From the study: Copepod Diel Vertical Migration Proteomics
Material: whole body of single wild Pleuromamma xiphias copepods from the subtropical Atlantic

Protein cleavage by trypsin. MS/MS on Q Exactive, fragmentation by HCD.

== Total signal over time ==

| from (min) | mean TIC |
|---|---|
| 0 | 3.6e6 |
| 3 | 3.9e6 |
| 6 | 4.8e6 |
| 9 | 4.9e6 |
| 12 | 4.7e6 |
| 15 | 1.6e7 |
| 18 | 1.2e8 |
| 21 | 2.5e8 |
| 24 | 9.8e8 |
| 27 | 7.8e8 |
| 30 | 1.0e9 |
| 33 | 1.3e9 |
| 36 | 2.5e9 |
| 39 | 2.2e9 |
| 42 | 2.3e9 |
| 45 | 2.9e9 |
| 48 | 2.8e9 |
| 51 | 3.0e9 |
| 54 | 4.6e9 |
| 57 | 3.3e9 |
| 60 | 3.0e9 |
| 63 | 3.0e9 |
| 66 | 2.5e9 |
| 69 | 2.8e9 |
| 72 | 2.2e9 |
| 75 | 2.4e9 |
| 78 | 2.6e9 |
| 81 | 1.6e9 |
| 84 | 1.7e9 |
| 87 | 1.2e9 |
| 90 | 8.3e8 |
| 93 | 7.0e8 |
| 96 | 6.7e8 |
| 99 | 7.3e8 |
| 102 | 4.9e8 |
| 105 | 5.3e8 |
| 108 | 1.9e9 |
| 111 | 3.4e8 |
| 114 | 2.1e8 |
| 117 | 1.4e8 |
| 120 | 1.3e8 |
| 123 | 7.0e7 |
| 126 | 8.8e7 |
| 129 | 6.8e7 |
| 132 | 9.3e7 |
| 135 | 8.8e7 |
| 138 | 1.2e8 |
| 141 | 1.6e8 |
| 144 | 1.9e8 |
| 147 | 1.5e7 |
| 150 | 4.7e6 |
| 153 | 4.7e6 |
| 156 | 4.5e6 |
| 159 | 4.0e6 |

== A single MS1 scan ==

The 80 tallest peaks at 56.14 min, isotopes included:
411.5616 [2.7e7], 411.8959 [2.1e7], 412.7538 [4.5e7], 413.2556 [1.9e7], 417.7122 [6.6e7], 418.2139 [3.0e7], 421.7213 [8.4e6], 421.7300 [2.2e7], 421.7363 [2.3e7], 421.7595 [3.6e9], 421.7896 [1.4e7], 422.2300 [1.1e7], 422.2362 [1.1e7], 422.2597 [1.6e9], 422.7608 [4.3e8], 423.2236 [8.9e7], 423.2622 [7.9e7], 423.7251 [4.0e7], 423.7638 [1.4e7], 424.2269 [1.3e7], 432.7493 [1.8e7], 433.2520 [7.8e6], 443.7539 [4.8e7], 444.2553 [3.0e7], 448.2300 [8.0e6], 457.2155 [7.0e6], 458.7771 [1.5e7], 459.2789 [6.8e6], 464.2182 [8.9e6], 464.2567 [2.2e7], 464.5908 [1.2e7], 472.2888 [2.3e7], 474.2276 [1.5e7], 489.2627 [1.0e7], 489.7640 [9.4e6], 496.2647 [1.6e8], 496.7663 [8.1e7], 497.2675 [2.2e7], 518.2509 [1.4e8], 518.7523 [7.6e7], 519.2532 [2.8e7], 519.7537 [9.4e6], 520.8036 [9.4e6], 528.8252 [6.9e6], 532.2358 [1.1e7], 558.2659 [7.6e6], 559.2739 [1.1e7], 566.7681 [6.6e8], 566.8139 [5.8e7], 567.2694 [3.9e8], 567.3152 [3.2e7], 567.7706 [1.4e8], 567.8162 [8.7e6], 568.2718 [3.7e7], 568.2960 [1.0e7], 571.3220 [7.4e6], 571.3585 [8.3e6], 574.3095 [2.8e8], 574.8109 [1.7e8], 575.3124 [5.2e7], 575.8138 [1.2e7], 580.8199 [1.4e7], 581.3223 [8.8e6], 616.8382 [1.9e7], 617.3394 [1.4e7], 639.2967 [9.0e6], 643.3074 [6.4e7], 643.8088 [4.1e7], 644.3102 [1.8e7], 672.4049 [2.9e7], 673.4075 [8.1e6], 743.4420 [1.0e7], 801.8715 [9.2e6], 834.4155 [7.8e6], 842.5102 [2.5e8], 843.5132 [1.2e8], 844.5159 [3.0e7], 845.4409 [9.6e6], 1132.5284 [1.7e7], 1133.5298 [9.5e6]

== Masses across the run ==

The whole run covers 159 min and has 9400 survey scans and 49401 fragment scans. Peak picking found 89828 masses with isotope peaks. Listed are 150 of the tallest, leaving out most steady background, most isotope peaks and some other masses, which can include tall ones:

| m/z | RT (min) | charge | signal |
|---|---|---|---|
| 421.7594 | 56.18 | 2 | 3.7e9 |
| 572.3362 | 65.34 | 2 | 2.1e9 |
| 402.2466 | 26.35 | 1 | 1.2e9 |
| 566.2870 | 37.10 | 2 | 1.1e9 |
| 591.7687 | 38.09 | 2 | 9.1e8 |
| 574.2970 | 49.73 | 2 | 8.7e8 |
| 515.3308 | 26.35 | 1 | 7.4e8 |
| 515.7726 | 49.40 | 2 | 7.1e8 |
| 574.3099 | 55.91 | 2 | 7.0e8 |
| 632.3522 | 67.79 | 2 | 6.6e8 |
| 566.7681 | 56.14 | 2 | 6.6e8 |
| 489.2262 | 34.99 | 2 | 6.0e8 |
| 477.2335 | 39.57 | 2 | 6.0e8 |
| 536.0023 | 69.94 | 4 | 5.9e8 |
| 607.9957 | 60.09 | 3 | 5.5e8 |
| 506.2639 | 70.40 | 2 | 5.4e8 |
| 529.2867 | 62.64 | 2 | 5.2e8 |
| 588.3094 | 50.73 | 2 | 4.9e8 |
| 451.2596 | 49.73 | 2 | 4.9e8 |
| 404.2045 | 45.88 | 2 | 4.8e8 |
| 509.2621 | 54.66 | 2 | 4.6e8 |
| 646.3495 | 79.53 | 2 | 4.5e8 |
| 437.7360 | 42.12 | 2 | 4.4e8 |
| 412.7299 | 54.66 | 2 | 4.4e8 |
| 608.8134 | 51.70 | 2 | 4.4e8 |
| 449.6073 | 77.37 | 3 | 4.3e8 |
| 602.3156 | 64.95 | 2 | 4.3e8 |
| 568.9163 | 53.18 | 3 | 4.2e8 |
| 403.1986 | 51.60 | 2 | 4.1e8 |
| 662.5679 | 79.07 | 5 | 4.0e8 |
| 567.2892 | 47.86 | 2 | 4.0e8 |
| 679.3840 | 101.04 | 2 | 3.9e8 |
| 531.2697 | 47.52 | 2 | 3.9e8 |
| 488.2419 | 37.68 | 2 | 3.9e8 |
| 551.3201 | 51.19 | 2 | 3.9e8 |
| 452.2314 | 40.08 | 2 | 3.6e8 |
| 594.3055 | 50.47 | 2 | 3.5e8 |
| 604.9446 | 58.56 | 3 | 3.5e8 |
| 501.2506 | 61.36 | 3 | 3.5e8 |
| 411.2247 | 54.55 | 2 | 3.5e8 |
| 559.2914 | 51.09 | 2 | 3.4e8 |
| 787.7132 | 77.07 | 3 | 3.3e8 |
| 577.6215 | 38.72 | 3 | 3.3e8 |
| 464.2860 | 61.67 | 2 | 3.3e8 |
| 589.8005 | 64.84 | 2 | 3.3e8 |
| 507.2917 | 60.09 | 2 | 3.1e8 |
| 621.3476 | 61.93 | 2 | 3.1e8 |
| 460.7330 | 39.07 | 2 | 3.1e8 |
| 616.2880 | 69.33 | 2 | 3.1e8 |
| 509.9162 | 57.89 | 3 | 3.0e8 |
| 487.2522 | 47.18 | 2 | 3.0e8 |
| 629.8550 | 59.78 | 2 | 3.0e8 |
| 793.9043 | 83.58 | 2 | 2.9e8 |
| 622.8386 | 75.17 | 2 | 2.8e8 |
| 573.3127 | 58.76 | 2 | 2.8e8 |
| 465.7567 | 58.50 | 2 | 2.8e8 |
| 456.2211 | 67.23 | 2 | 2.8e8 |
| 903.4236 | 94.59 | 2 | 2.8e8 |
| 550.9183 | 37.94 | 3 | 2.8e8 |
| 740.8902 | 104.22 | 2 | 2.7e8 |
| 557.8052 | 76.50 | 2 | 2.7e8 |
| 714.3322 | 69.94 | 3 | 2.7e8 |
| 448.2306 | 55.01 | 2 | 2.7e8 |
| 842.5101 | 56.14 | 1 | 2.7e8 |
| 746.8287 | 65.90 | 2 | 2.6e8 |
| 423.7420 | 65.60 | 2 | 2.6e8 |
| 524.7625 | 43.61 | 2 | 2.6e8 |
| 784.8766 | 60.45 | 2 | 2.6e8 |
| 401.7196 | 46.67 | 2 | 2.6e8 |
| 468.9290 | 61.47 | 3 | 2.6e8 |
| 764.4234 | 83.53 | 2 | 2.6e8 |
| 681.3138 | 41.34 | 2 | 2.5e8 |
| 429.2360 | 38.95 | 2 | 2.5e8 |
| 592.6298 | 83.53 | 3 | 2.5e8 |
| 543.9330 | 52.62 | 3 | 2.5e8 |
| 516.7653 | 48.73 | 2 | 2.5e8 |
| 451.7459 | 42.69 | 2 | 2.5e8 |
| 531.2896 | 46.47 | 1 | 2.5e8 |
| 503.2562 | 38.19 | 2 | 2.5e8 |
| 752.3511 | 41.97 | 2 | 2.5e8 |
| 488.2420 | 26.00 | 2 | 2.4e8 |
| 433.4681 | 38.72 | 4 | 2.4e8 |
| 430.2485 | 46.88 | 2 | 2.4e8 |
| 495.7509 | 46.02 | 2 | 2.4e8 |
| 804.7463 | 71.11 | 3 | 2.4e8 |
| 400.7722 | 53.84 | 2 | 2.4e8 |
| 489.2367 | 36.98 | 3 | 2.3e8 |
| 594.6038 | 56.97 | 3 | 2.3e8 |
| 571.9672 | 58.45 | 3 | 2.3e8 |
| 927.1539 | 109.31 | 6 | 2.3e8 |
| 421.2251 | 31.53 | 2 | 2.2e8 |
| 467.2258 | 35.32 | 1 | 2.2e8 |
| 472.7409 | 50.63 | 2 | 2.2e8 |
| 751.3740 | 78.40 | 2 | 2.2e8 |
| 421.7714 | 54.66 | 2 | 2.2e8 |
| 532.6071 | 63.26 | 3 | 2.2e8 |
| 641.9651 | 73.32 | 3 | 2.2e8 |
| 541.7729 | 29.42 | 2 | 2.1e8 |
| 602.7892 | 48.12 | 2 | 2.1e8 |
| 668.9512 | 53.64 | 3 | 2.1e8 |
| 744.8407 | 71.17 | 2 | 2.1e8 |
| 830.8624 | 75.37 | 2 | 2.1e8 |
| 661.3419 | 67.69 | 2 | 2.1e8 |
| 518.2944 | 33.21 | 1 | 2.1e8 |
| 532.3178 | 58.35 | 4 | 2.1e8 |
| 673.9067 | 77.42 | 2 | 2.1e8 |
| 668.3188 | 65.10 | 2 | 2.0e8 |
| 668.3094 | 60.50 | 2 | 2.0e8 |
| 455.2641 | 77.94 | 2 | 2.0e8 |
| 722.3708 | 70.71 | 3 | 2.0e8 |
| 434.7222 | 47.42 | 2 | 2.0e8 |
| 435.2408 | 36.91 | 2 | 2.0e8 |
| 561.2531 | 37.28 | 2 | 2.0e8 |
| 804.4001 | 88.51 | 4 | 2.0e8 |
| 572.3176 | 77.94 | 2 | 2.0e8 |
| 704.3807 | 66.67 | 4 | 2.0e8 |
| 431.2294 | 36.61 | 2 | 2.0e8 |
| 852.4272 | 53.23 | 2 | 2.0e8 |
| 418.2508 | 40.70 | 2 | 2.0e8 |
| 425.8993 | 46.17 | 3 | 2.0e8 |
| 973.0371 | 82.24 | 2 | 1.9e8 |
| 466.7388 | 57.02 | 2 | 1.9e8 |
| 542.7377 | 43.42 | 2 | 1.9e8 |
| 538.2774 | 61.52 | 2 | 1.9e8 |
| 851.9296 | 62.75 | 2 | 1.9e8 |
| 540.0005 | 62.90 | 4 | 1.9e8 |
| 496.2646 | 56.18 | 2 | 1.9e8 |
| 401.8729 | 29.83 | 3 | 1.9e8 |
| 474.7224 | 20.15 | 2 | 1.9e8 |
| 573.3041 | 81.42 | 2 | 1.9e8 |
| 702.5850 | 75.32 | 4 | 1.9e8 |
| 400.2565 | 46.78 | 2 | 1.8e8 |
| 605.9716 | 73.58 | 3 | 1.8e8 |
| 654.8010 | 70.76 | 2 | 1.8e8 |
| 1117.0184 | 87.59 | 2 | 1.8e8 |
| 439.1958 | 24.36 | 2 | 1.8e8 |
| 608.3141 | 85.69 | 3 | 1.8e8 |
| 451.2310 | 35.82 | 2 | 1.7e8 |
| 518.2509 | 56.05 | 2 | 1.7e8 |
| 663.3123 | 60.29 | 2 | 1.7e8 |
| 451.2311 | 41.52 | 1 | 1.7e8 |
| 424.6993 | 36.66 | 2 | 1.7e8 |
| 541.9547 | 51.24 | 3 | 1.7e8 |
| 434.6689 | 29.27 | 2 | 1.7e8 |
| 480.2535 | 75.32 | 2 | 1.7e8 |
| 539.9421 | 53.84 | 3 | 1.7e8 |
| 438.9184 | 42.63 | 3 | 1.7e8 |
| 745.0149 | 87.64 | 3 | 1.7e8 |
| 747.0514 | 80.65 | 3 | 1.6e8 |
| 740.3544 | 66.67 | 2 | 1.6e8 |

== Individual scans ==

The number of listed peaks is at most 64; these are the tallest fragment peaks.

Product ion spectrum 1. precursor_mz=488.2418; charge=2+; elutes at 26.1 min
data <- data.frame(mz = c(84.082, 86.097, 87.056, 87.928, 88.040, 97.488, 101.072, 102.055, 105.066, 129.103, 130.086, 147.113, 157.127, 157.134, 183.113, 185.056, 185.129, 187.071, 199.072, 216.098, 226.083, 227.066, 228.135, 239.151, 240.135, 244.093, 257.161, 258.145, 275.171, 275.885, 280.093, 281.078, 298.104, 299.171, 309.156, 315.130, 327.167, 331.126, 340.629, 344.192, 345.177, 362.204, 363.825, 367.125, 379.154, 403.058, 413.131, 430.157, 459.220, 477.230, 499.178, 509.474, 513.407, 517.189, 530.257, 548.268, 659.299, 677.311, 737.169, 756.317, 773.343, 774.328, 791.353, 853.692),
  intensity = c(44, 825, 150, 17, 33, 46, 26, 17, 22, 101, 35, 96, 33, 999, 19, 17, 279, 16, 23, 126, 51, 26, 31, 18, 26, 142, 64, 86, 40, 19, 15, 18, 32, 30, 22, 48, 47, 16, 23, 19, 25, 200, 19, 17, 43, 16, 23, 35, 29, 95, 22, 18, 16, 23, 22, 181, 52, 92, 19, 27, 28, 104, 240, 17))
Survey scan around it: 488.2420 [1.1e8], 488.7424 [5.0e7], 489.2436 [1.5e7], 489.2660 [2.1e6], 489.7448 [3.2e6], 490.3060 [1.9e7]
Candidate: ALNEADSQK
How sure: 99%
Peak identities:
| m/z | ion |
|---|---|
| 157.134 | a2 |
| 86.097 | imm. L/I |
| 185.129 | b2 |
| 791.353 | y7 |
| 362.204 | y3 |
| 548.268 | y5 |
| 87.056 | imm. N |
| 244.093 | int. NE |
| 216.098 | int. SQ |
| 774.328 | y7-NH3 |
| 129.103 | y1-H2O |
| 147.113 | y1 |
| 477.230 | y4 |
| 677.311 | y6 |
| 258.145 | y2-NH3 |
| 257.161 | y2-H2O |
| 659.299 | y6-H2O |
| 226.083 | int. NE-H2O |
| 315.130 | int. NEA |
| 84.082 | imm. K-NH3 |
| 275.171 | y2 |
| 130.086 | y1-NH3 |
| 430.157 | int. NEAD |
| 88.040 | imm. D |
| 228.135 | int. LN |
| 299.171 | b3 |
| 459.220 | y4-H2O |
| 773.343 | y7-H2O |
| 101.072 | imm. Q |
| 345.177 | y3-NH3 |
| 530.257 | y5-H2O |
| 344.192 | y3-H2O |
| 102.055 | imm. E |
| 187.071 | int. AD |
| 331.126 | int. DSQ |

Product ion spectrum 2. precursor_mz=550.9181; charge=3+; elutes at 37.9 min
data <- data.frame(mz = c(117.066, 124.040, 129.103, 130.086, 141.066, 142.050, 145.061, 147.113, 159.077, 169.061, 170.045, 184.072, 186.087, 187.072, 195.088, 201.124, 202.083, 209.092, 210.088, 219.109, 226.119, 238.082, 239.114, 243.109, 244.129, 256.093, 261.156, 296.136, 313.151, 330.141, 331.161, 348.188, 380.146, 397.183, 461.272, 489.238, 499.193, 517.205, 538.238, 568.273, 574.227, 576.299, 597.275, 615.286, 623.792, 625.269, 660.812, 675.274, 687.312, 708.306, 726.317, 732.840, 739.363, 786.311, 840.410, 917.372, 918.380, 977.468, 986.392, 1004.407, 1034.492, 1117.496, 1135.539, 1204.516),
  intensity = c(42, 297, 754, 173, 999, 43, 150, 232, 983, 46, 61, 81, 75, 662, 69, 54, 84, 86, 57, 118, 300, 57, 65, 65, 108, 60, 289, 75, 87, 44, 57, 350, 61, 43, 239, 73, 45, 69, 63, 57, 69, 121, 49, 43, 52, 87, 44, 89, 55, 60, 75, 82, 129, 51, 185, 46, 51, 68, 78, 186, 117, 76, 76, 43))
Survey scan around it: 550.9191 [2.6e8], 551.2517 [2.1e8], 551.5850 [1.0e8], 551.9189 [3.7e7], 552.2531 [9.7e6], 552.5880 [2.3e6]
Candidate: GESGGQTGHTYDISNK
How sure: 99%
Peak identities:
| m/z | ion |
|---|---|
| 159.077 | a2 |
| 129.103 | y1-H2O |
| 187.072 | b2 |
| 348.188 | y3 |
| 261.156 | y2 |
| 461.272 | y4 |
| 147.113 | y1 |
| 840.410 | y7 |
| 130.086 | y1-NH3 |
| 145.061 | int. SG |
| 739.363 | y6 |
| 576.299 | y5 |
| 1034.492 | y9 |
| 244.129 | y2-NH3 |
| 202.083 | int. SN |
| 732.840 | y14 2+ |
| 184.072 | int. SN-H2O |
| 1135.539 | y10 |
| 186.087 | int. GQ |
| 296.136 | int. TGH |
| 489.238 | y8 2+ |
| 195.088 | int. GH |
| 517.205 | int. HTYD |
| 977.468 | y8 |
| 243.109 | int. GGQ |
| 239.114 | int. HT |
| 380.146 | int. TYD |
| 256.093 | b3-H2O |
| 568.273 | y10 2+ |
| 331.161 | y3-NH3 |
| 201.124 | int. IS |
| 623.792 | y11-NH3 2+ |
| 169.061 | b2-H2O |
| 660.812 | y12 2+ |
| 330.141 | int. SGGQ |
| 397.183 | int. TGHT |
| 117.066 | int. SG-CO |

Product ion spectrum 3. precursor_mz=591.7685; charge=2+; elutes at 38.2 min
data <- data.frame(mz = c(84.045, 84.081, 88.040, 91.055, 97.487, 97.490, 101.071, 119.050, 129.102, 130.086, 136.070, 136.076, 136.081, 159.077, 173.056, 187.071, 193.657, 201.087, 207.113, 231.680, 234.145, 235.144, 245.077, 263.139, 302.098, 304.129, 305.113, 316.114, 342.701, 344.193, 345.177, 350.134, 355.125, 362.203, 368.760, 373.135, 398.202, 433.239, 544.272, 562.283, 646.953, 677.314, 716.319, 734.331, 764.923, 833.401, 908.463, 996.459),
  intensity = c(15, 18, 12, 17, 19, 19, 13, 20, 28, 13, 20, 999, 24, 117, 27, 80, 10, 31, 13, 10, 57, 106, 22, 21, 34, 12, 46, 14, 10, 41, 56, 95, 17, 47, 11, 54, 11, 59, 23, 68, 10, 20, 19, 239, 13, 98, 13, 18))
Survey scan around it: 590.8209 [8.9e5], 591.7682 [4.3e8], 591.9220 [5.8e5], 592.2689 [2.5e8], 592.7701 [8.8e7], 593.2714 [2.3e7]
Candidate: DAYVGDEAQSK
How sure: 99%
Peak identities:
| m/z | ion |
|---|---|
| 136.076 | imm. Y |
| 734.331 | y7 |
| 159.077 | a2 |
| 235.144 | int. YV-CO |
| 833.401 | y8 |
| 350.134 | b3 |
| 187.071 | b2 |
| 562.283 | y5 |
| 433.239 | y4 |
| 234.145 | y2 |
| 345.177 | y3-NH3 |
| 373.135 | int. GDEA |
| 362.203 | y3 |
| 344.193 | y3-H2O |
| 302.098 | int. GDE |
| 201.087 | int. EA |
| 129.102 | y1-H2O |
| 173.056 | int. GD |
| 544.272 | y5-H2O |
| 245.077 | int. DE |
| 263.139 | int. YV |
| 677.314 | y6 |
| 716.319 | y7-H2O |
| 84.081 | imm. K-NH3 |
| 996.459 | y9 |
| 84.045 | imm. E-H2O |
| 316.114 | int. DEA |
| 101.071 | imm. Q |
| 130.086 | y1-NH3 |
| 88.040 | a1 |

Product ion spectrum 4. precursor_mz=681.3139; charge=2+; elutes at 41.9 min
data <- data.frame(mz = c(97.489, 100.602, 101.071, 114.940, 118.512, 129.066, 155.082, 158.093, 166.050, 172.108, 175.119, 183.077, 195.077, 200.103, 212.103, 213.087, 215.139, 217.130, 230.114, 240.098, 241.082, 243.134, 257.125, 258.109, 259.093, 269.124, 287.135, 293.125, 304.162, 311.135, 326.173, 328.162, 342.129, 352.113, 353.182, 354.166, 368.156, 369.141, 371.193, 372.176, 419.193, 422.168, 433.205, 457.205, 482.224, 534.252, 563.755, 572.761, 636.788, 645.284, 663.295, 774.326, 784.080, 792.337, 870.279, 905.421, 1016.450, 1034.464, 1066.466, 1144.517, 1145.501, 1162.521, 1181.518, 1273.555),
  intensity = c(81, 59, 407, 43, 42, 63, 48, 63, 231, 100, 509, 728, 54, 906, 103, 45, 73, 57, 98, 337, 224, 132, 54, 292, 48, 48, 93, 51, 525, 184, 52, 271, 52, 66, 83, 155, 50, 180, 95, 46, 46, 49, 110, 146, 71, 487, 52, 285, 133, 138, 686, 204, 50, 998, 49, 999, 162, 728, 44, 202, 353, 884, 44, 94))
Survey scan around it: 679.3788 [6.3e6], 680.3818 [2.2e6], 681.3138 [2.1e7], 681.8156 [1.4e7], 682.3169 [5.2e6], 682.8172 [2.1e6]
Candidate: AQQELEETEER
How sure: 99%
Peak identities:
| m/z | ion |
|---|---|
| 905.421 | y7 |
| 792.337 | y6 |
| 200.103 | b2 |
| 1162.521 | y9 |
| 183.077 | b2-NH3 |
| 1034.464 | y8 |
| 663.295 | y5 |
| 304.162 | y2 |
| 175.119 | y1 |
| 534.252 | y4 |
| 101.071 | imm. Q |
| 1145.501 | y9-NH3 |
| 240.098 | int. QE-H2O |
| 258.109 | int. QE |
| 572.761 | y9-H2O 2+ |
| 328.162 | b3 |
| 241.082 | int. EE-H2O |
| 774.326 | y6-H2O |
| 1144.517 | y9-H2O |
| 311.135 | b3-NH3 |
| 1016.450 | y8-H2O |
| 354.166 | int. ELE-H2O |
| 457.205 | b4 |
| 645.284 | y5-H2O |
| 636.788 | y10-H2O 2+ |
| 243.134 | int. EL |
| 433.205 | y3 |
| 172.108 | a2 |
| 230.114 | int. QE-CO |
| 371.193 | int. QEL |
| 1273.555 | y10-NH3 |
| 287.135 | y2-NH3 |
| 353.182 | int. QEL-H2O |
| 215.139 | int. EL-CO |
| 158.093 | y1-NH3 |
| 257.125 | int. QQ |
| 259.093 | int. EE |
| 372.176 | int. ELE |

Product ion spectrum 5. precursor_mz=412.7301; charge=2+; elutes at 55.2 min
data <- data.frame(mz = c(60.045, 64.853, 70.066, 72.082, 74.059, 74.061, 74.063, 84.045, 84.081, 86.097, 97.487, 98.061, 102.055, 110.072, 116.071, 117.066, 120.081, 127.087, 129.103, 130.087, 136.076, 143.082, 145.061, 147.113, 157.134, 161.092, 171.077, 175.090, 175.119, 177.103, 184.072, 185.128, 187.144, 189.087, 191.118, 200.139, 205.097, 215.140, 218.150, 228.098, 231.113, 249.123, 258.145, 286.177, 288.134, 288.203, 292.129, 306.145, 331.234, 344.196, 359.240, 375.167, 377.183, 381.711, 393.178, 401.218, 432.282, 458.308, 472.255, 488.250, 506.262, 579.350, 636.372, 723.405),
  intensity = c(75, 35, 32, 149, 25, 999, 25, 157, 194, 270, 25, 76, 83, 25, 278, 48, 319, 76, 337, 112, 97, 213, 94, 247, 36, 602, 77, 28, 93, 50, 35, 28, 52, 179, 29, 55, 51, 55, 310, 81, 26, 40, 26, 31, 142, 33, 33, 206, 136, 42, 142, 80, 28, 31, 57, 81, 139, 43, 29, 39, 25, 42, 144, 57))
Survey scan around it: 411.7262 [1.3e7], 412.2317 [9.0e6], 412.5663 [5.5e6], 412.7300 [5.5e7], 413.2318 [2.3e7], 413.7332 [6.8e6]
Candidate: TSGFTLAK
How sure: 99%
Peak identities:
| m/z | ion |
|---|---|
| 74.061 | a1 |
| 161.092 | a2 |
| 129.103 | y1-H2O |
| 120.081 | imm. F |
| 218.150 | y2 |
| 86.097 | imm. L/I |
| 147.113 | y1 |
| 306.145 | int. GFT |
| 84.081 | imm. K-NH3 |
| 189.087 | b2 |
| 636.372 | y6 |
| 288.134 | int. GFT-H2O |
| 432.282 | y4 |
| 331.234 | y3 |
| 130.087 | y1-NH3 |
| 145.061 | int. SG |
| 228.098 | b3-H2O |
| 375.167 | b4-H2O |
| 171.077 | b2-H2O |
| 60.045 | imm. S |
| 393.178 | b4 |
| 723.405 | y7 |
| 215.140 | int. TL |
| 200.139 | y2-H2O |
| 187.144 | int. TL-CO |
| 205.097 | int. GF |
| 177.103 | int. GF-CO |
| 117.066 | int. SG-CO |
| 579.350 | y5 |
| 249.123 | int. FT |
| 157.134 | int. LA-CO |
| 292.129 | int. SGF |
| 286.177 | int. TLA |
| 185.128 | int. LA |
| 231.113 | int. FT-H2O |

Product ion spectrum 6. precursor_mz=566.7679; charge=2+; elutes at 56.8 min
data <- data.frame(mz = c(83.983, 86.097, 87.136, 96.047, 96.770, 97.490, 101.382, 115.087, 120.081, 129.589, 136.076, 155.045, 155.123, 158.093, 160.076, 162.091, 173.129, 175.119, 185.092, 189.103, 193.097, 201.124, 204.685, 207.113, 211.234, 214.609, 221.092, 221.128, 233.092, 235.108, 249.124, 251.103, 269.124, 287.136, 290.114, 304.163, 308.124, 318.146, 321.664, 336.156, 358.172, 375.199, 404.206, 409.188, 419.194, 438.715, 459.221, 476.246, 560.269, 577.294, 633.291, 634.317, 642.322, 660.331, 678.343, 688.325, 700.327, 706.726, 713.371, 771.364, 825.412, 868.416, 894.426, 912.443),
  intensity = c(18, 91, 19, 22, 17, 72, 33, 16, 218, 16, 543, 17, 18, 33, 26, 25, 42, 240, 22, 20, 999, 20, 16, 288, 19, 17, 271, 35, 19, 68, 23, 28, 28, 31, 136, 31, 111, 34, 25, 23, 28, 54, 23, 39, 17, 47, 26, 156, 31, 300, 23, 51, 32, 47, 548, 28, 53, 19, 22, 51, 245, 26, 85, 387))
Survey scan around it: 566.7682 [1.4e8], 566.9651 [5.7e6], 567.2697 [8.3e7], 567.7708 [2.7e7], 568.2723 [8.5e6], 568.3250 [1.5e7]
Candidate: GYSFTTTAER
How sure: 99%
Peak identities:
| m/z | ion |
|---|---|
| 193.097 | a2 |
| 678.343 | y6 |
| 136.076 | imm. Y |
| 912.443 | y8 |
| 577.294 | y5 |
| 207.113 | int. SF-CO |
| 221.092 | b2 |
| 825.412 | y7 |
| 175.119 | y1 |
| 120.081 | imm. F |
| 476.246 | y4 |
| 290.114 | b3-H2O |
| 308.124 | b3 |
| 894.426 | y8-H2O |
| 235.108 | int. SF |
| 375.199 | y3 |
| 660.331 | y6-H2O |
| 221.128 | int. FT-CO |
| 318.146 | int. SFT-H2O |
| 158.093 | y1-NH3 |
| 287.136 | y2-NH3 |
| 304.163 | y2 |
| 560.269 | y5-NH3 |
| 358.172 | y3-NH3 |
| 251.103 | int. YS |
| 459.221 | y4-NH3 |
| 404.206 | y7-H2O 2+ |
| 336.156 | int. SFT |
| 249.124 | int. FT |
| 233.092 | int. YS-H2O |

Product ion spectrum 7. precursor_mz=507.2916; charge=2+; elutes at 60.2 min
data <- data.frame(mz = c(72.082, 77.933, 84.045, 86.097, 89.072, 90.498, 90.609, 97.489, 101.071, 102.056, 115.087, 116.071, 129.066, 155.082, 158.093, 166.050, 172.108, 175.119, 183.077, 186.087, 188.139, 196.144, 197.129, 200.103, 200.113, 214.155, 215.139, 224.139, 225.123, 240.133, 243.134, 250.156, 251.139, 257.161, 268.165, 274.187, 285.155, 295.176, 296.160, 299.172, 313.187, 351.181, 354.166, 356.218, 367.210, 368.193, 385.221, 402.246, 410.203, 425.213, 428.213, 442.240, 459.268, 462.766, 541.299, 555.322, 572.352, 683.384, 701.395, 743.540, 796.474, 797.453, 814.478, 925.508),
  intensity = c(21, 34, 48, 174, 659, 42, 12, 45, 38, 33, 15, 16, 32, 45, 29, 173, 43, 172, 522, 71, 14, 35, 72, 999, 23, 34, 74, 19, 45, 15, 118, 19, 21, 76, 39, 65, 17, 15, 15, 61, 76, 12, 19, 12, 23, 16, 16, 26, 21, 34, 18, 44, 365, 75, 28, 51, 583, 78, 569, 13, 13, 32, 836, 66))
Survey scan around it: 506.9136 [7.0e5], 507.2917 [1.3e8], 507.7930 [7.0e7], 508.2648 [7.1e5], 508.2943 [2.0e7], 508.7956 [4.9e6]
Candidate: AQLELGQVR
How sure: 99%
Peak identities:
| m/z | ion |
|---|---|
| 200.103 | b2 |
| 814.478 | y7 |
| 572.352 | y5 |
| 701.395 | y6 |
| 183.077 | b2-NH3 |
| 459.268 | y4 |
| 86.097 | imm. L/I |
| 175.119 | y1 |
| 243.134 | int. LE |
| 683.384 | y6-H2O |
| 257.161 | y2-NH3 |
| 313.187 | b3 |
| 462.766 | y8-H2O 2+ |
| 215.139 | int. LE-CO |
| 186.087 | int. GQ |
| 925.508 | y8-NH3 |
| 274.187 | y2 |
| 299.172 | int. LGQ |
| 84.045 | imm. E-H2O |
| 225.123 | int. LE-H2O |
| 442.240 | y4-NH3 |
| 172.108 | a2 |
| 101.071 | imm. Q |
| 102.056 | imm. E |
| 797.453 | y7-NH3 |
| 158.093 | y1-NH3 |
| 402.246 | y3 |
| 72.082 | imm. V |
| 428.213 | int. ELGQ |
| 285.155 | int. GQV |
| 385.221 | y3-NH3 |
| 296.160 | b3-NH3 |
| 295.176 | b3-H2O |
| 796.474 | y7-H2O |
| 356.218 | int. LEL |

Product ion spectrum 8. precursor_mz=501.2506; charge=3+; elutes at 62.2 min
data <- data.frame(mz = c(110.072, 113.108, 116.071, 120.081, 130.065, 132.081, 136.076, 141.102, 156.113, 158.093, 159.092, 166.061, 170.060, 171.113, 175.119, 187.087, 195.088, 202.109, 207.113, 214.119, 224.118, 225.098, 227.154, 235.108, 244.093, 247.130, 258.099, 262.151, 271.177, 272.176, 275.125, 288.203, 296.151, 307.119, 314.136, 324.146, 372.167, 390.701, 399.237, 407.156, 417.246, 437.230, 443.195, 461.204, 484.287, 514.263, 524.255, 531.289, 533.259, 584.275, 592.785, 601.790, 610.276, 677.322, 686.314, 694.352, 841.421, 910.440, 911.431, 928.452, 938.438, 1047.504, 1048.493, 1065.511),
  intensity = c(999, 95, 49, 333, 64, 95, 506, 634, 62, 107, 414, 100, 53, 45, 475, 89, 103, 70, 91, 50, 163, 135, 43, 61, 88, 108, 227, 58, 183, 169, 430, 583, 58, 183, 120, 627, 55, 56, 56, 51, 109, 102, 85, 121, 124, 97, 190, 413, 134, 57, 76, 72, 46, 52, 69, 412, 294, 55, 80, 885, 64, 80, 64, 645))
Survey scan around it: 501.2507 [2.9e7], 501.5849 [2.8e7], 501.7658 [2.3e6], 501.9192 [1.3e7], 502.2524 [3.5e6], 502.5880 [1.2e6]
Candidate: IWHHSFYNELR
How sure: 99%
Peak identities:
| m/z | ion |
|---|---|
| 110.072 | imm. H |
| 928.452 | y7 |
| 1065.511 | y8 |
| 324.146 | int. WH |
| 288.203 | y2 |
| 136.076 | imm. Y |
| 175.119 | y1 |
| 275.125 | int. HH |
| 159.092 | imm. W |
| 531.289 | y4 |
| 694.352 | y5 |
| 120.081 | imm. F |
| 841.421 | y6 |
| 524.255 | y8-H2O 2+ |
| 271.177 | y2-NH3 |
| 272.176 | a2 |
| 225.098 | int. HS |
| 533.259 | y8 2+ |
| 461.204 | int. WHH |
| 417.246 | y3 |
| 247.130 | int. HH-CO |
| 158.093 | y1-NH3 |
| 437.230 | b3 |
| 514.263 | y4-NH3 |
| 207.113 | int. SF-CO |
| 244.093 | int. NE |
| 911.431 | y7-NH3 |
| 1047.504 | y8-H2O |
| 592.785 | y9-H2O 2+ |
| 601.790 | y9 2+ |
| 686.314 | y10-NH3 2+ |
| 1048.493 | y8-NH3 |
| 235.108 | int. SF |
| 296.151 | int. WH-CO |
| 399.237 | y3-H2O |
| 910.440 | y7-H2O |
| 372.167 | int. HSF |
| 677.322 | y5-NH3 |
| 407.156 | int. YNE |

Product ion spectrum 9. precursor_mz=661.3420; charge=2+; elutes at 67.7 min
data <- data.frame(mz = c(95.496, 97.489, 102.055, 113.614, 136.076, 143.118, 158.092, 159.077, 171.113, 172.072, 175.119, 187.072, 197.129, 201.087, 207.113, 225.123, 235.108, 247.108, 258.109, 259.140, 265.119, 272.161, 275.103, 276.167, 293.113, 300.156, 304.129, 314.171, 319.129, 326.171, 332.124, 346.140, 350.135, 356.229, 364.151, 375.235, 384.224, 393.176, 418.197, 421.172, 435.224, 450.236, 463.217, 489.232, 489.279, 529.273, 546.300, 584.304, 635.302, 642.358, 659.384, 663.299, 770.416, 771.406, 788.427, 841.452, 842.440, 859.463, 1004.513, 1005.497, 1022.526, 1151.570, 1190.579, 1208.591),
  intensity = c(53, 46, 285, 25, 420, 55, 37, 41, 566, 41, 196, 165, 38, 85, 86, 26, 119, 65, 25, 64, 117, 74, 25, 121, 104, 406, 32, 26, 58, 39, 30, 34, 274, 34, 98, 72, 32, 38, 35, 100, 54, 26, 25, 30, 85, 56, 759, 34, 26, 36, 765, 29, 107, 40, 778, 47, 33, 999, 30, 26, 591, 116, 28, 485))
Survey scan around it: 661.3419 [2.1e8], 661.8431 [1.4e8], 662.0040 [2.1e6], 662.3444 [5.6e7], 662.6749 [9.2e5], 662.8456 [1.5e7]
Candidate: IGEYAELGNVTR
How sure: 99%
Peak identities:
| m/z | ion |
|---|---|
| 859.463 | y8 |
| 788.427 | y7 |
| 659.384 | y6 |
| 546.300 | y5 |
| 1022.526 | y9 |
| 171.113 | b2 |
| 1208.591 | y11 |
| 136.076 | imm. Y |
| 300.156 | b3 |
| 102.055 | imm. E |
| 350.135 | int. GEY |
| 175.119 | y1 |
| 187.072 | int. GE |
| 276.167 | y2 |
| 235.108 | int. YA |
| 265.119 | int. EY-CO |
| 1151.570 | y10 |
| 770.416 | y7-H2O |
| 293.113 | int. EY |
| 421.172 | int. GEYA |
| 364.151 | int. EYA |
| 207.113 | int. YA-CO |
| 489.279 | y4 |
| 201.087 | int. AE |
| 272.161 | a3 |
| 375.235 | y3 |
| 259.140 | y2-NH3 |
| 529.273 | y5-NH3 |
| 143.118 | a2 |
| 435.224 | a4 |
| 841.452 | y8-H2O |
| 172.072 | int. GN |
| 159.077 | int. GE-CO |
| 771.406 | y7-NH3 |
| 158.092 | y1-NH3 |
| 642.358 | y6-NH3 |
| 346.140 | int. EYA-H2O |
| 842.440 | y8-NH3 |
| 384.224 | int. LGNV |
| 332.124 | int. GEY-H2O |
| 1004.513 | y9-H2O |
| 663.299 | b6 |
| 1190.579 | y11-H2O |
| 635.302 | a6 |
| 314.171 | int. AEL |
| 1005.497 | y9-NH3 |
| 275.103 | int. EY-H2O |
| 463.217 | b4 |

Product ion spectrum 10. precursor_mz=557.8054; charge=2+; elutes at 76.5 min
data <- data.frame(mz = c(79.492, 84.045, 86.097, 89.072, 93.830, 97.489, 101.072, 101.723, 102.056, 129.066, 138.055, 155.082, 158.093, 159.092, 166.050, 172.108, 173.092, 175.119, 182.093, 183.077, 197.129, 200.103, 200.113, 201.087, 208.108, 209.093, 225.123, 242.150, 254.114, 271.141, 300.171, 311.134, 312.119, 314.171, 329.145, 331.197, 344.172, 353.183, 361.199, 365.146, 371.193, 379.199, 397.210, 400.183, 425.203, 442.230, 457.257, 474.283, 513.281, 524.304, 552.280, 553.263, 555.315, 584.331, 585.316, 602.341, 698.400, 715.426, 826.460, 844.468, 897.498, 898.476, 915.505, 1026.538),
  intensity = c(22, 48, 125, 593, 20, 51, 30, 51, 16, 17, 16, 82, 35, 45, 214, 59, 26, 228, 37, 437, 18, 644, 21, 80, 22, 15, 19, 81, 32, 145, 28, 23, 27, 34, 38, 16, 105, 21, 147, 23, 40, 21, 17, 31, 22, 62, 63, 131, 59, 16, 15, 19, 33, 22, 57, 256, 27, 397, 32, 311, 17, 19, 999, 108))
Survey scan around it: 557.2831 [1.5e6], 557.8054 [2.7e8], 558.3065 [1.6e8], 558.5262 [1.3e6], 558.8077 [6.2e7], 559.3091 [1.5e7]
Candidate: AQAEIQLWR
How sure: 99%
Peak identities:
| m/z | ion |
|---|---|
| 915.505 | y7 |
| 200.103 | b2 |
| 183.077 | b2-NH3 |
| 715.426 | y5 |
| 844.468 | y6 |
| 602.341 | y4 |
| 175.119 | y1 |
| 361.199 | y2 |
| 271.141 | b3 |
| 474.283 | y3 |
| 86.097 | imm. L/I |
| 1026.538 | y8-NH3 |
| 344.172 | y2-NH3 |
| 242.150 | int. IQ |
| 201.087 | int. AE |
| 457.257 | y3-NH3 |
| 442.230 | int. QAEI |
| 172.108 | a2 |
| 513.281 | y8-H2O 2+ |
| 585.316 | y4-NH3 |
| 84.045 | imm. E-H2O |
| 159.092 | imm. W |
| 371.193 | int. EIQ |
| 329.145 | int. QAE |
| 182.093 | b2-H2O |
| 158.093 | y1-NH3 |
| 314.171 | int. AEI |
| 826.460 | y6-H2O |
| 254.114 | b3-NH3 |
| 400.183 | b4 |
| 101.072 | imm. Q |
| 300.171 | int. LW |
| 698.400 | y5-NH3 |
| 173.092 | int. AE-CO |
| 311.134 | int. QAE-H2O |
| 584.331 | y4-H2O |
| 353.183 | int. EIQ-H2O |
| 898.476 | y7-NH3 |
| 897.498 | y7-H2O |
| 102.056 | imm. E |

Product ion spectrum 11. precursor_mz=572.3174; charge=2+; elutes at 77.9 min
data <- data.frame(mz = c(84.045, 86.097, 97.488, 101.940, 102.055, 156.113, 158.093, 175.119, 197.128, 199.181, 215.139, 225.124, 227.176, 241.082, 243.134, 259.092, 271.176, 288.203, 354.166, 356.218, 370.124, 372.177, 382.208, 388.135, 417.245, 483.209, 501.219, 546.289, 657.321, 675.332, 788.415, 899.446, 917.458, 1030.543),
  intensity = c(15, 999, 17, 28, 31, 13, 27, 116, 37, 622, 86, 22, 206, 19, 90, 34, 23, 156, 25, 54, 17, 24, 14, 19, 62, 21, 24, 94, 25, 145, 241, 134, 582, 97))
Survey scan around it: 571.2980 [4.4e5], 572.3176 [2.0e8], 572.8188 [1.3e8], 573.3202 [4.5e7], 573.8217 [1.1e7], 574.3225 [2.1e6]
Candidate: IIELEEELR
How sure: 99%
Peak identities:
| m/z | ion |
|---|---|
| 86.097 | imm. L/I |
| 199.181 | a2 |
| 917.458 | y7 |
| 788.415 | y6 |
| 227.176 | b2 |
| 288.203 | y2 |
| 675.332 | y5 |
| 899.446 | y7-H2O |
| 175.119 | y1 |
| 1030.543 | y8 |
| 546.289 | y4 |
| 243.134 | int. IE |
| 215.139 | int. IE-CO |
| 417.245 | y3 |
| 356.218 | b3 |
| 259.092 | int. EE |
| 102.055 | imm. E |
| 158.093 | y1-NH3 |
| 354.166 | int. ELE-H2O |
| 657.321 | y5-H2O |
| 501.219 | int. ELEE |
| 372.177 | int. ELE |
| 271.176 | y2-NH3 |
| 225.124 | int. IE-H2O |
| 388.135 | int. EEE |
| 241.082 | int. EE-H2O |
| 370.124 | int. EEE-H2O |
| 84.045 | imm. E-H2O |

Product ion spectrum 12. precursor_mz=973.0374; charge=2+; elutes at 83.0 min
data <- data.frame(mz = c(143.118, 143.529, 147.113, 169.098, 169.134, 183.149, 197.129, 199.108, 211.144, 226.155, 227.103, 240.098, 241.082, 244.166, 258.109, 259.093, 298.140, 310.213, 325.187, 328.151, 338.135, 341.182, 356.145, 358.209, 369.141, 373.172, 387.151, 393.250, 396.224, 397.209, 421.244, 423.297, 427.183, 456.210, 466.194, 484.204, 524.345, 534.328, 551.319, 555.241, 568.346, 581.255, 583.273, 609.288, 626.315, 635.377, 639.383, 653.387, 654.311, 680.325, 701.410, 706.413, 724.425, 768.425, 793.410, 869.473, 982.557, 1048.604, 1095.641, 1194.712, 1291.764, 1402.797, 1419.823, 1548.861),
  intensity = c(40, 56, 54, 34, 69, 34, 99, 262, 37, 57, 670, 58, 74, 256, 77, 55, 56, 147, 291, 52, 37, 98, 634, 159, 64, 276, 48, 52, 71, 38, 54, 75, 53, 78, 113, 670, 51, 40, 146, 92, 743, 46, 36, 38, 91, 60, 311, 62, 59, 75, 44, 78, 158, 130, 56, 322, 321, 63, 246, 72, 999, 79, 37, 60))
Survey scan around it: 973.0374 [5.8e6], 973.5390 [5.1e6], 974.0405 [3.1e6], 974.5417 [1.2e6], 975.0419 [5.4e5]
Candidate: VAPEEQPVLLTEAPLNPK
How sure: 99%
Peak identities:
| m/z | ion |
|---|---|
| 1291.764 | y12 |
| 568.346 | y5 |
| 484.204 | int. PEEQ |
| 227.103 | int. PE |
| 356.145 | int. PEE |
| 869.473 | y8 |
| 982.557 | y9 |
| 639.383 | y6 |
| 325.187 | int. QPV |
| 199.108 | int. PE-CO |
| 244.166 | y2 |
| 1095.641 | y10 |
| 358.209 | y3 |
| 310.213 | int. PVL |
| 551.319 | y5-NH3 |
| 768.425 | y7 |
| 197.129 | int. PV |
| 341.182 | y3-NH3 |
| 626.315 | a6 |
| 1402.797 | y13-NH3 |
| 258.109 | int. EQ |
| 423.297 | int. PVLL |
| 680.325 | int. PEEQPV |
| 241.082 | int. EE-H2O |
| 1194.712 | y11 |
| 396.224 | int. APLN |
| 169.134 | int. PV-CO |
| 369.141 | int. EEQ-H2O |
| 653.387 | int. PVLLTE |
| 1548.861 | y14 |
| 654.311 | b6 |
| 240.098 | int. EQ-H2O |
| 226.155 | y2-H2O |
| 298.140 | int. APE |
| 259.093 | int. EE |
| 147.113 | y1 |
| 427.183 | int. APEE |
| 524.345 | int. PVLLT |
| 387.151 | int. EEQ |
| 581.255 | int. PEEQP |
| 701.410 | y13-H2O 2+ |
| 143.118 | a2 |
| 397.209 | b4 |
| 211.144 | int. PL |
| 1419.823 | y13 |
| 338.135 | int. PEE-H2O |
| 169.098 | int. AP |
| 183.149 | int. PL-CO |

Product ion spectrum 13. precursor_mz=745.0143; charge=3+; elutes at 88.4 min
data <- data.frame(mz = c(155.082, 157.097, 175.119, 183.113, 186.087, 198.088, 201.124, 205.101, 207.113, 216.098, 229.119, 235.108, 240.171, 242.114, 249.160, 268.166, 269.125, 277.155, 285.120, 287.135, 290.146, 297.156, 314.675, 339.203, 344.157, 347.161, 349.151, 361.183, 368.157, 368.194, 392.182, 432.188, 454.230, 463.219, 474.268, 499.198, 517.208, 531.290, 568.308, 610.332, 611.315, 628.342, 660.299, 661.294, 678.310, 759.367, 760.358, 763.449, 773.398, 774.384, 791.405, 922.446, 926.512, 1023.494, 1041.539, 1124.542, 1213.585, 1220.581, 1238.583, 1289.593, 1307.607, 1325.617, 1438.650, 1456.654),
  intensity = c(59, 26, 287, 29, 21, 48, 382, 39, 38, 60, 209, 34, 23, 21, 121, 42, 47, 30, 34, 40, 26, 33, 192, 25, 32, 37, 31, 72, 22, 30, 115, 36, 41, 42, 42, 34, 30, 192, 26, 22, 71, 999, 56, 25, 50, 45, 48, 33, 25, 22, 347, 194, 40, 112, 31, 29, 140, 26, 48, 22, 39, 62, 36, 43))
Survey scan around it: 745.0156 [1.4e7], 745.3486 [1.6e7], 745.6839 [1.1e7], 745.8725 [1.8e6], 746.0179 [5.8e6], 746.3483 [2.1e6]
Candidate: DLYANTVMSGGTTMYPGIADR
How sure: 99%
Peak identities:
| m/z | ion |
|---|---|
| 628.342 | y6 |
| 201.124 | a2 |
| 791.405 | y7 |
| 175.119 | y1 |
| 229.119 | b2 |
| 922.446 | y8 |
| 314.675 | y6 2+ |
| 531.290 | y5 |
| 249.160 | int. LY-CO |
| 392.182 | b3 |
| 1023.494 | y9 |
| 361.183 | y3 |
| 611.315 | y6-NH3 |
| 1325.617 | y13 |
| 216.098 | int. NT |
| 155.082 | int. PG |
| 660.299 | b6-H2O |
| 678.310 | b6 |
| 198.088 | int. NT-H2O |
| 760.358 | b7-NH3 |
| 1238.583 | y12 |
| 269.125 | int. ANT-H2O |
| 759.367 | b7-H2O |
| 1456.654 | y14 |
| 474.268 | y4 |
| 463.219 | b4 |
| 268.166 | int. PGI |
| 454.230 | int. PGIAD |
| 287.135 | int. ANT |
| 1307.607 | y13-H2O |
| 207.113 | int. YA-CO |
| 1438.650 | y14-H2O |
| 235.108 | int. YA |
| 344.157 | y3-NH3 |
| 349.151 | int. YAN |
| 277.155 | int. LY |
| 1124.542 | y10 |
| 1220.581 | y12-H2O |
| 290.146 | y2 |
| 773.398 | y7-H2O |
| 339.203 | int. PGIA |
| 610.332 | y6-H2O |
| 774.384 | y7-NH3 |
| 186.087 | int. AN |

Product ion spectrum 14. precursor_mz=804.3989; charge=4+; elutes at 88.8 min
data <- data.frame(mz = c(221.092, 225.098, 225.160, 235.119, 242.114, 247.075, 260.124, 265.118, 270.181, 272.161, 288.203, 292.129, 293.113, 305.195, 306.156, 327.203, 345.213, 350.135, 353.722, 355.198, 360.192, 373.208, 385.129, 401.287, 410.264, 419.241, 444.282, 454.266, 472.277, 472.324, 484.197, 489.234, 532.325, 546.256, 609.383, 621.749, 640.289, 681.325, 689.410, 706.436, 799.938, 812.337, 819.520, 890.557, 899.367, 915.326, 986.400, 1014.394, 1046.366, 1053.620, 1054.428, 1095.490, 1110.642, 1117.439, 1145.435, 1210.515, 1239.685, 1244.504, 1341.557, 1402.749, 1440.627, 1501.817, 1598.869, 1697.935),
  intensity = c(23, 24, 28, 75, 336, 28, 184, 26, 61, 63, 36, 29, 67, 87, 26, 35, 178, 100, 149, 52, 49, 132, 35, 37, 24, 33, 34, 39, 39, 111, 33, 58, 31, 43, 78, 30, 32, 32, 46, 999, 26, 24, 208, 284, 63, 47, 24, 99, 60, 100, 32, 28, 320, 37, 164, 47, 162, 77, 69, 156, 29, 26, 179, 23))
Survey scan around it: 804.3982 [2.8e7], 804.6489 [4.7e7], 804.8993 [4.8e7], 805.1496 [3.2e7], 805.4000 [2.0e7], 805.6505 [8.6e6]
Candidate: TTGLVC[Carbamidomethyl]DSGDGVSHMVPVYEGYALPHAILR
How sure: 99%
Peak identities:
| m/z | ion |
|---|---|
| 706.436 | y6 |
| 242.114 | b3-H2O |
| 1110.642 | y10 |
| 890.557 | y8 |
| 819.520 | y7 |
| 260.124 | b3 |
| 1598.869 | y14 |
| 345.213 | a4 |
| 1239.685 | y11 |
| 1402.749 | y12 |
| 353.722 | y6 2+ |
| 373.208 | b4 |
| 472.324 | y4 |
| 1053.620 | y9 |
| 350.135 | int. YEG |
| 305.195 | y5 2+ |
| 609.383 | y5 |
| 235.119 | int. PH |
| 293.113 | int. YE |
| 272.161 | int. TGL |
| 270.181 | int. GLV |
| 489.234 | int. PVYE |
| 355.198 | b4-H2O |
| 360.192 | int. PVY |
| 689.410 | y6-NH3 |
| 546.256 | int. PVYEG |
| 454.266 | b5-H2O |
| 472.277 | b5 |
| 401.287 | y3 |
| 288.203 | y2 |
| 444.282 | a5 |
| 419.241 | int. ALPH |
| 532.325 | int. PHAIL |
| 292.129 | int. GYA |
| 306.156 | int. PHA |
| 265.118 | int. YE-CO |
| 799.938 | y14 2+ |
| 1501.817 | y13 |
| 410.264 | y7 2+ |
| 225.098 | int. SH |
| 1697.935 | y15 |
| 221.092 | int. GY |

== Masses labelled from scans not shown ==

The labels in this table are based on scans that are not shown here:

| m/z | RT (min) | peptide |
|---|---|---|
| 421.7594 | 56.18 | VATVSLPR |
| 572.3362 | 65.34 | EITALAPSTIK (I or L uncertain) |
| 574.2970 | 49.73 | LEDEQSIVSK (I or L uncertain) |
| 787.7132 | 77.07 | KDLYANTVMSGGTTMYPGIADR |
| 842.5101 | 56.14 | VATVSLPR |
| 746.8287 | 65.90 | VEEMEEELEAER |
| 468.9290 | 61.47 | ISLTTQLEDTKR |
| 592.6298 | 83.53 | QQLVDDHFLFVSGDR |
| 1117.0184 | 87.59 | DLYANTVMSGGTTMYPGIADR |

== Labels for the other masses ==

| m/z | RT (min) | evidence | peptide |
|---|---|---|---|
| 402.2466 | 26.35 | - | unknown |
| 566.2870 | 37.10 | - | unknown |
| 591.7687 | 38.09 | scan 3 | DAYVGDEAQSK |
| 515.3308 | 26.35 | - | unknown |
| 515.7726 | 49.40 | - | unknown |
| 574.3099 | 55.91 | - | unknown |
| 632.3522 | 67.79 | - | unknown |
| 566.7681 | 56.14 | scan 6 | GYSFTTTAER |
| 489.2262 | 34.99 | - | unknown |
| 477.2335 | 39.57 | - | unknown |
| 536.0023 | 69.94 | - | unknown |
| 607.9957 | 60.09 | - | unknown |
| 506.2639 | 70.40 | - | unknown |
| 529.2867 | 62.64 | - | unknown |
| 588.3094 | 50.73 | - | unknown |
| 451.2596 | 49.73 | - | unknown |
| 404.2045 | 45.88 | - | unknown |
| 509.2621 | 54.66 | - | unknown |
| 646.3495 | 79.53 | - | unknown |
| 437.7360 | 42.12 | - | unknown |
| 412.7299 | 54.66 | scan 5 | TSGFTLAK |
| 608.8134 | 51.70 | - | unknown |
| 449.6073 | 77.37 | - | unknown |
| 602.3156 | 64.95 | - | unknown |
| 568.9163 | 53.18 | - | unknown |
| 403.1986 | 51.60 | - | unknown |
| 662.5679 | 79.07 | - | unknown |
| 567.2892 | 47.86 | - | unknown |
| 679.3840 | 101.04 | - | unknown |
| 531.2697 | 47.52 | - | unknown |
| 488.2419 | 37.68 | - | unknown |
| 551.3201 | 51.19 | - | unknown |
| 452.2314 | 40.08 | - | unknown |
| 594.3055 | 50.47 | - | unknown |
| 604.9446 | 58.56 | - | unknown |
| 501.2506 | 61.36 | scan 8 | IWHHSFYNELR |
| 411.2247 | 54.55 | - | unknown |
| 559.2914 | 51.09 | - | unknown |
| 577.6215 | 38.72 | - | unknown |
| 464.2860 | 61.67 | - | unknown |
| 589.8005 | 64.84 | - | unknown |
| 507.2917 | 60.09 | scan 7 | AQLELGQVR |
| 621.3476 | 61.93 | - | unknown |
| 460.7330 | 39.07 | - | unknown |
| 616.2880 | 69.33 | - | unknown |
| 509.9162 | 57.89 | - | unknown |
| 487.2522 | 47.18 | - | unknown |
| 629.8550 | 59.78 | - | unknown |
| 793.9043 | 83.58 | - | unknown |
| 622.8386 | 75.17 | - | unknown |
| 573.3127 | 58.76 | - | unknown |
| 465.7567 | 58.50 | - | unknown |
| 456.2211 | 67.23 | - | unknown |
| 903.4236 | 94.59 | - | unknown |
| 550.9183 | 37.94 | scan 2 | GESGGQTGHTYDISNK |
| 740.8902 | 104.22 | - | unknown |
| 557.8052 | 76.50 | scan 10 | AQAEIQLWR |
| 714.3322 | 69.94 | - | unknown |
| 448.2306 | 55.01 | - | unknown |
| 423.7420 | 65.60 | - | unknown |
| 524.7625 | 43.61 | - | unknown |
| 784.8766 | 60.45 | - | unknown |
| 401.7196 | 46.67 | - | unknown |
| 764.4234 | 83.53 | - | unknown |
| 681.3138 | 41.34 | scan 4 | AQQELEETEER |
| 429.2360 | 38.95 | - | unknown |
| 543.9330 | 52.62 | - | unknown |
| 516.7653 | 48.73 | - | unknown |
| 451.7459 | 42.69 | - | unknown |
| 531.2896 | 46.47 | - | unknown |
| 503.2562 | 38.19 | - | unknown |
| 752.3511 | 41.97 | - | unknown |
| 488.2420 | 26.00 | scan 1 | ALNEADSQK |
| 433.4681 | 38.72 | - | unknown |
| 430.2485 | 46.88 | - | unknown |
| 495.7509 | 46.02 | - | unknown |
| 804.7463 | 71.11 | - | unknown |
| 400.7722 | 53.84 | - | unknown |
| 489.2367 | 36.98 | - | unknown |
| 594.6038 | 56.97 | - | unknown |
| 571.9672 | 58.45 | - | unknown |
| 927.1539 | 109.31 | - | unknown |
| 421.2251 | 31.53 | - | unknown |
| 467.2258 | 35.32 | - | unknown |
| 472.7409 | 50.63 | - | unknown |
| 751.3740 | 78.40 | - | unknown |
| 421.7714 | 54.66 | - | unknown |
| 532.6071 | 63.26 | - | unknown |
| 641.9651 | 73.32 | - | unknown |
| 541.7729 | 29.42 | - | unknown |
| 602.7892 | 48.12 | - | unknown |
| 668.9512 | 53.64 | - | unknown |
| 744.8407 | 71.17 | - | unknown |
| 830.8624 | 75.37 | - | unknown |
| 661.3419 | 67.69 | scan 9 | IGEYAELGNVTR |
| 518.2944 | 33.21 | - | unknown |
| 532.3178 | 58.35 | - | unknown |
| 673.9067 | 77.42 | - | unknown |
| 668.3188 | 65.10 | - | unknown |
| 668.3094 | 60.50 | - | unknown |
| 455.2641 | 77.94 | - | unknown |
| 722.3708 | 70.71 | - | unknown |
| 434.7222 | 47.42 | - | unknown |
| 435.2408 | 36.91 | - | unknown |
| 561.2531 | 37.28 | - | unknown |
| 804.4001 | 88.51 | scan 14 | TTGLVC[Carbamidomethyl]DSGDGVSHMVPVYEGYALPHAILR |
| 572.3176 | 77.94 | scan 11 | IIELEEELR |
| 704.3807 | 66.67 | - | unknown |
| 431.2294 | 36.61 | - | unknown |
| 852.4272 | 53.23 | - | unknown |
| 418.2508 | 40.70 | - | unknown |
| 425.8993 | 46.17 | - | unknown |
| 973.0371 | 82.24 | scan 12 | VAPEEQPVLLTEAPLNPK |
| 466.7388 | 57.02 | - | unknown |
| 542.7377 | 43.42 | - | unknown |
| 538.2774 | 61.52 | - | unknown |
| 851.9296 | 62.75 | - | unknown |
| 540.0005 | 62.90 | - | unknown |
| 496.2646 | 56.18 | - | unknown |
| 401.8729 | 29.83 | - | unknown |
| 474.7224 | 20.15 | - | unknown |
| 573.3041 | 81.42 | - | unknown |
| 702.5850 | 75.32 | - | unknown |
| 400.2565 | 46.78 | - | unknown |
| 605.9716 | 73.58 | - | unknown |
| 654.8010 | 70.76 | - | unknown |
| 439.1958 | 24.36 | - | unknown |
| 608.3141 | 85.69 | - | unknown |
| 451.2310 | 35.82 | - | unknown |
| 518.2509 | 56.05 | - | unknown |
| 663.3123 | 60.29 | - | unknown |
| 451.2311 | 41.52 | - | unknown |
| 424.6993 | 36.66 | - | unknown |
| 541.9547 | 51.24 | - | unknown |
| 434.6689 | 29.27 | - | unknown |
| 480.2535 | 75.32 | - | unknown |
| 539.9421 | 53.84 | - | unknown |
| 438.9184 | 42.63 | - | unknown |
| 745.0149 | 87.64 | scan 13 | DLYANTVMSGGTTMYPGIADR |
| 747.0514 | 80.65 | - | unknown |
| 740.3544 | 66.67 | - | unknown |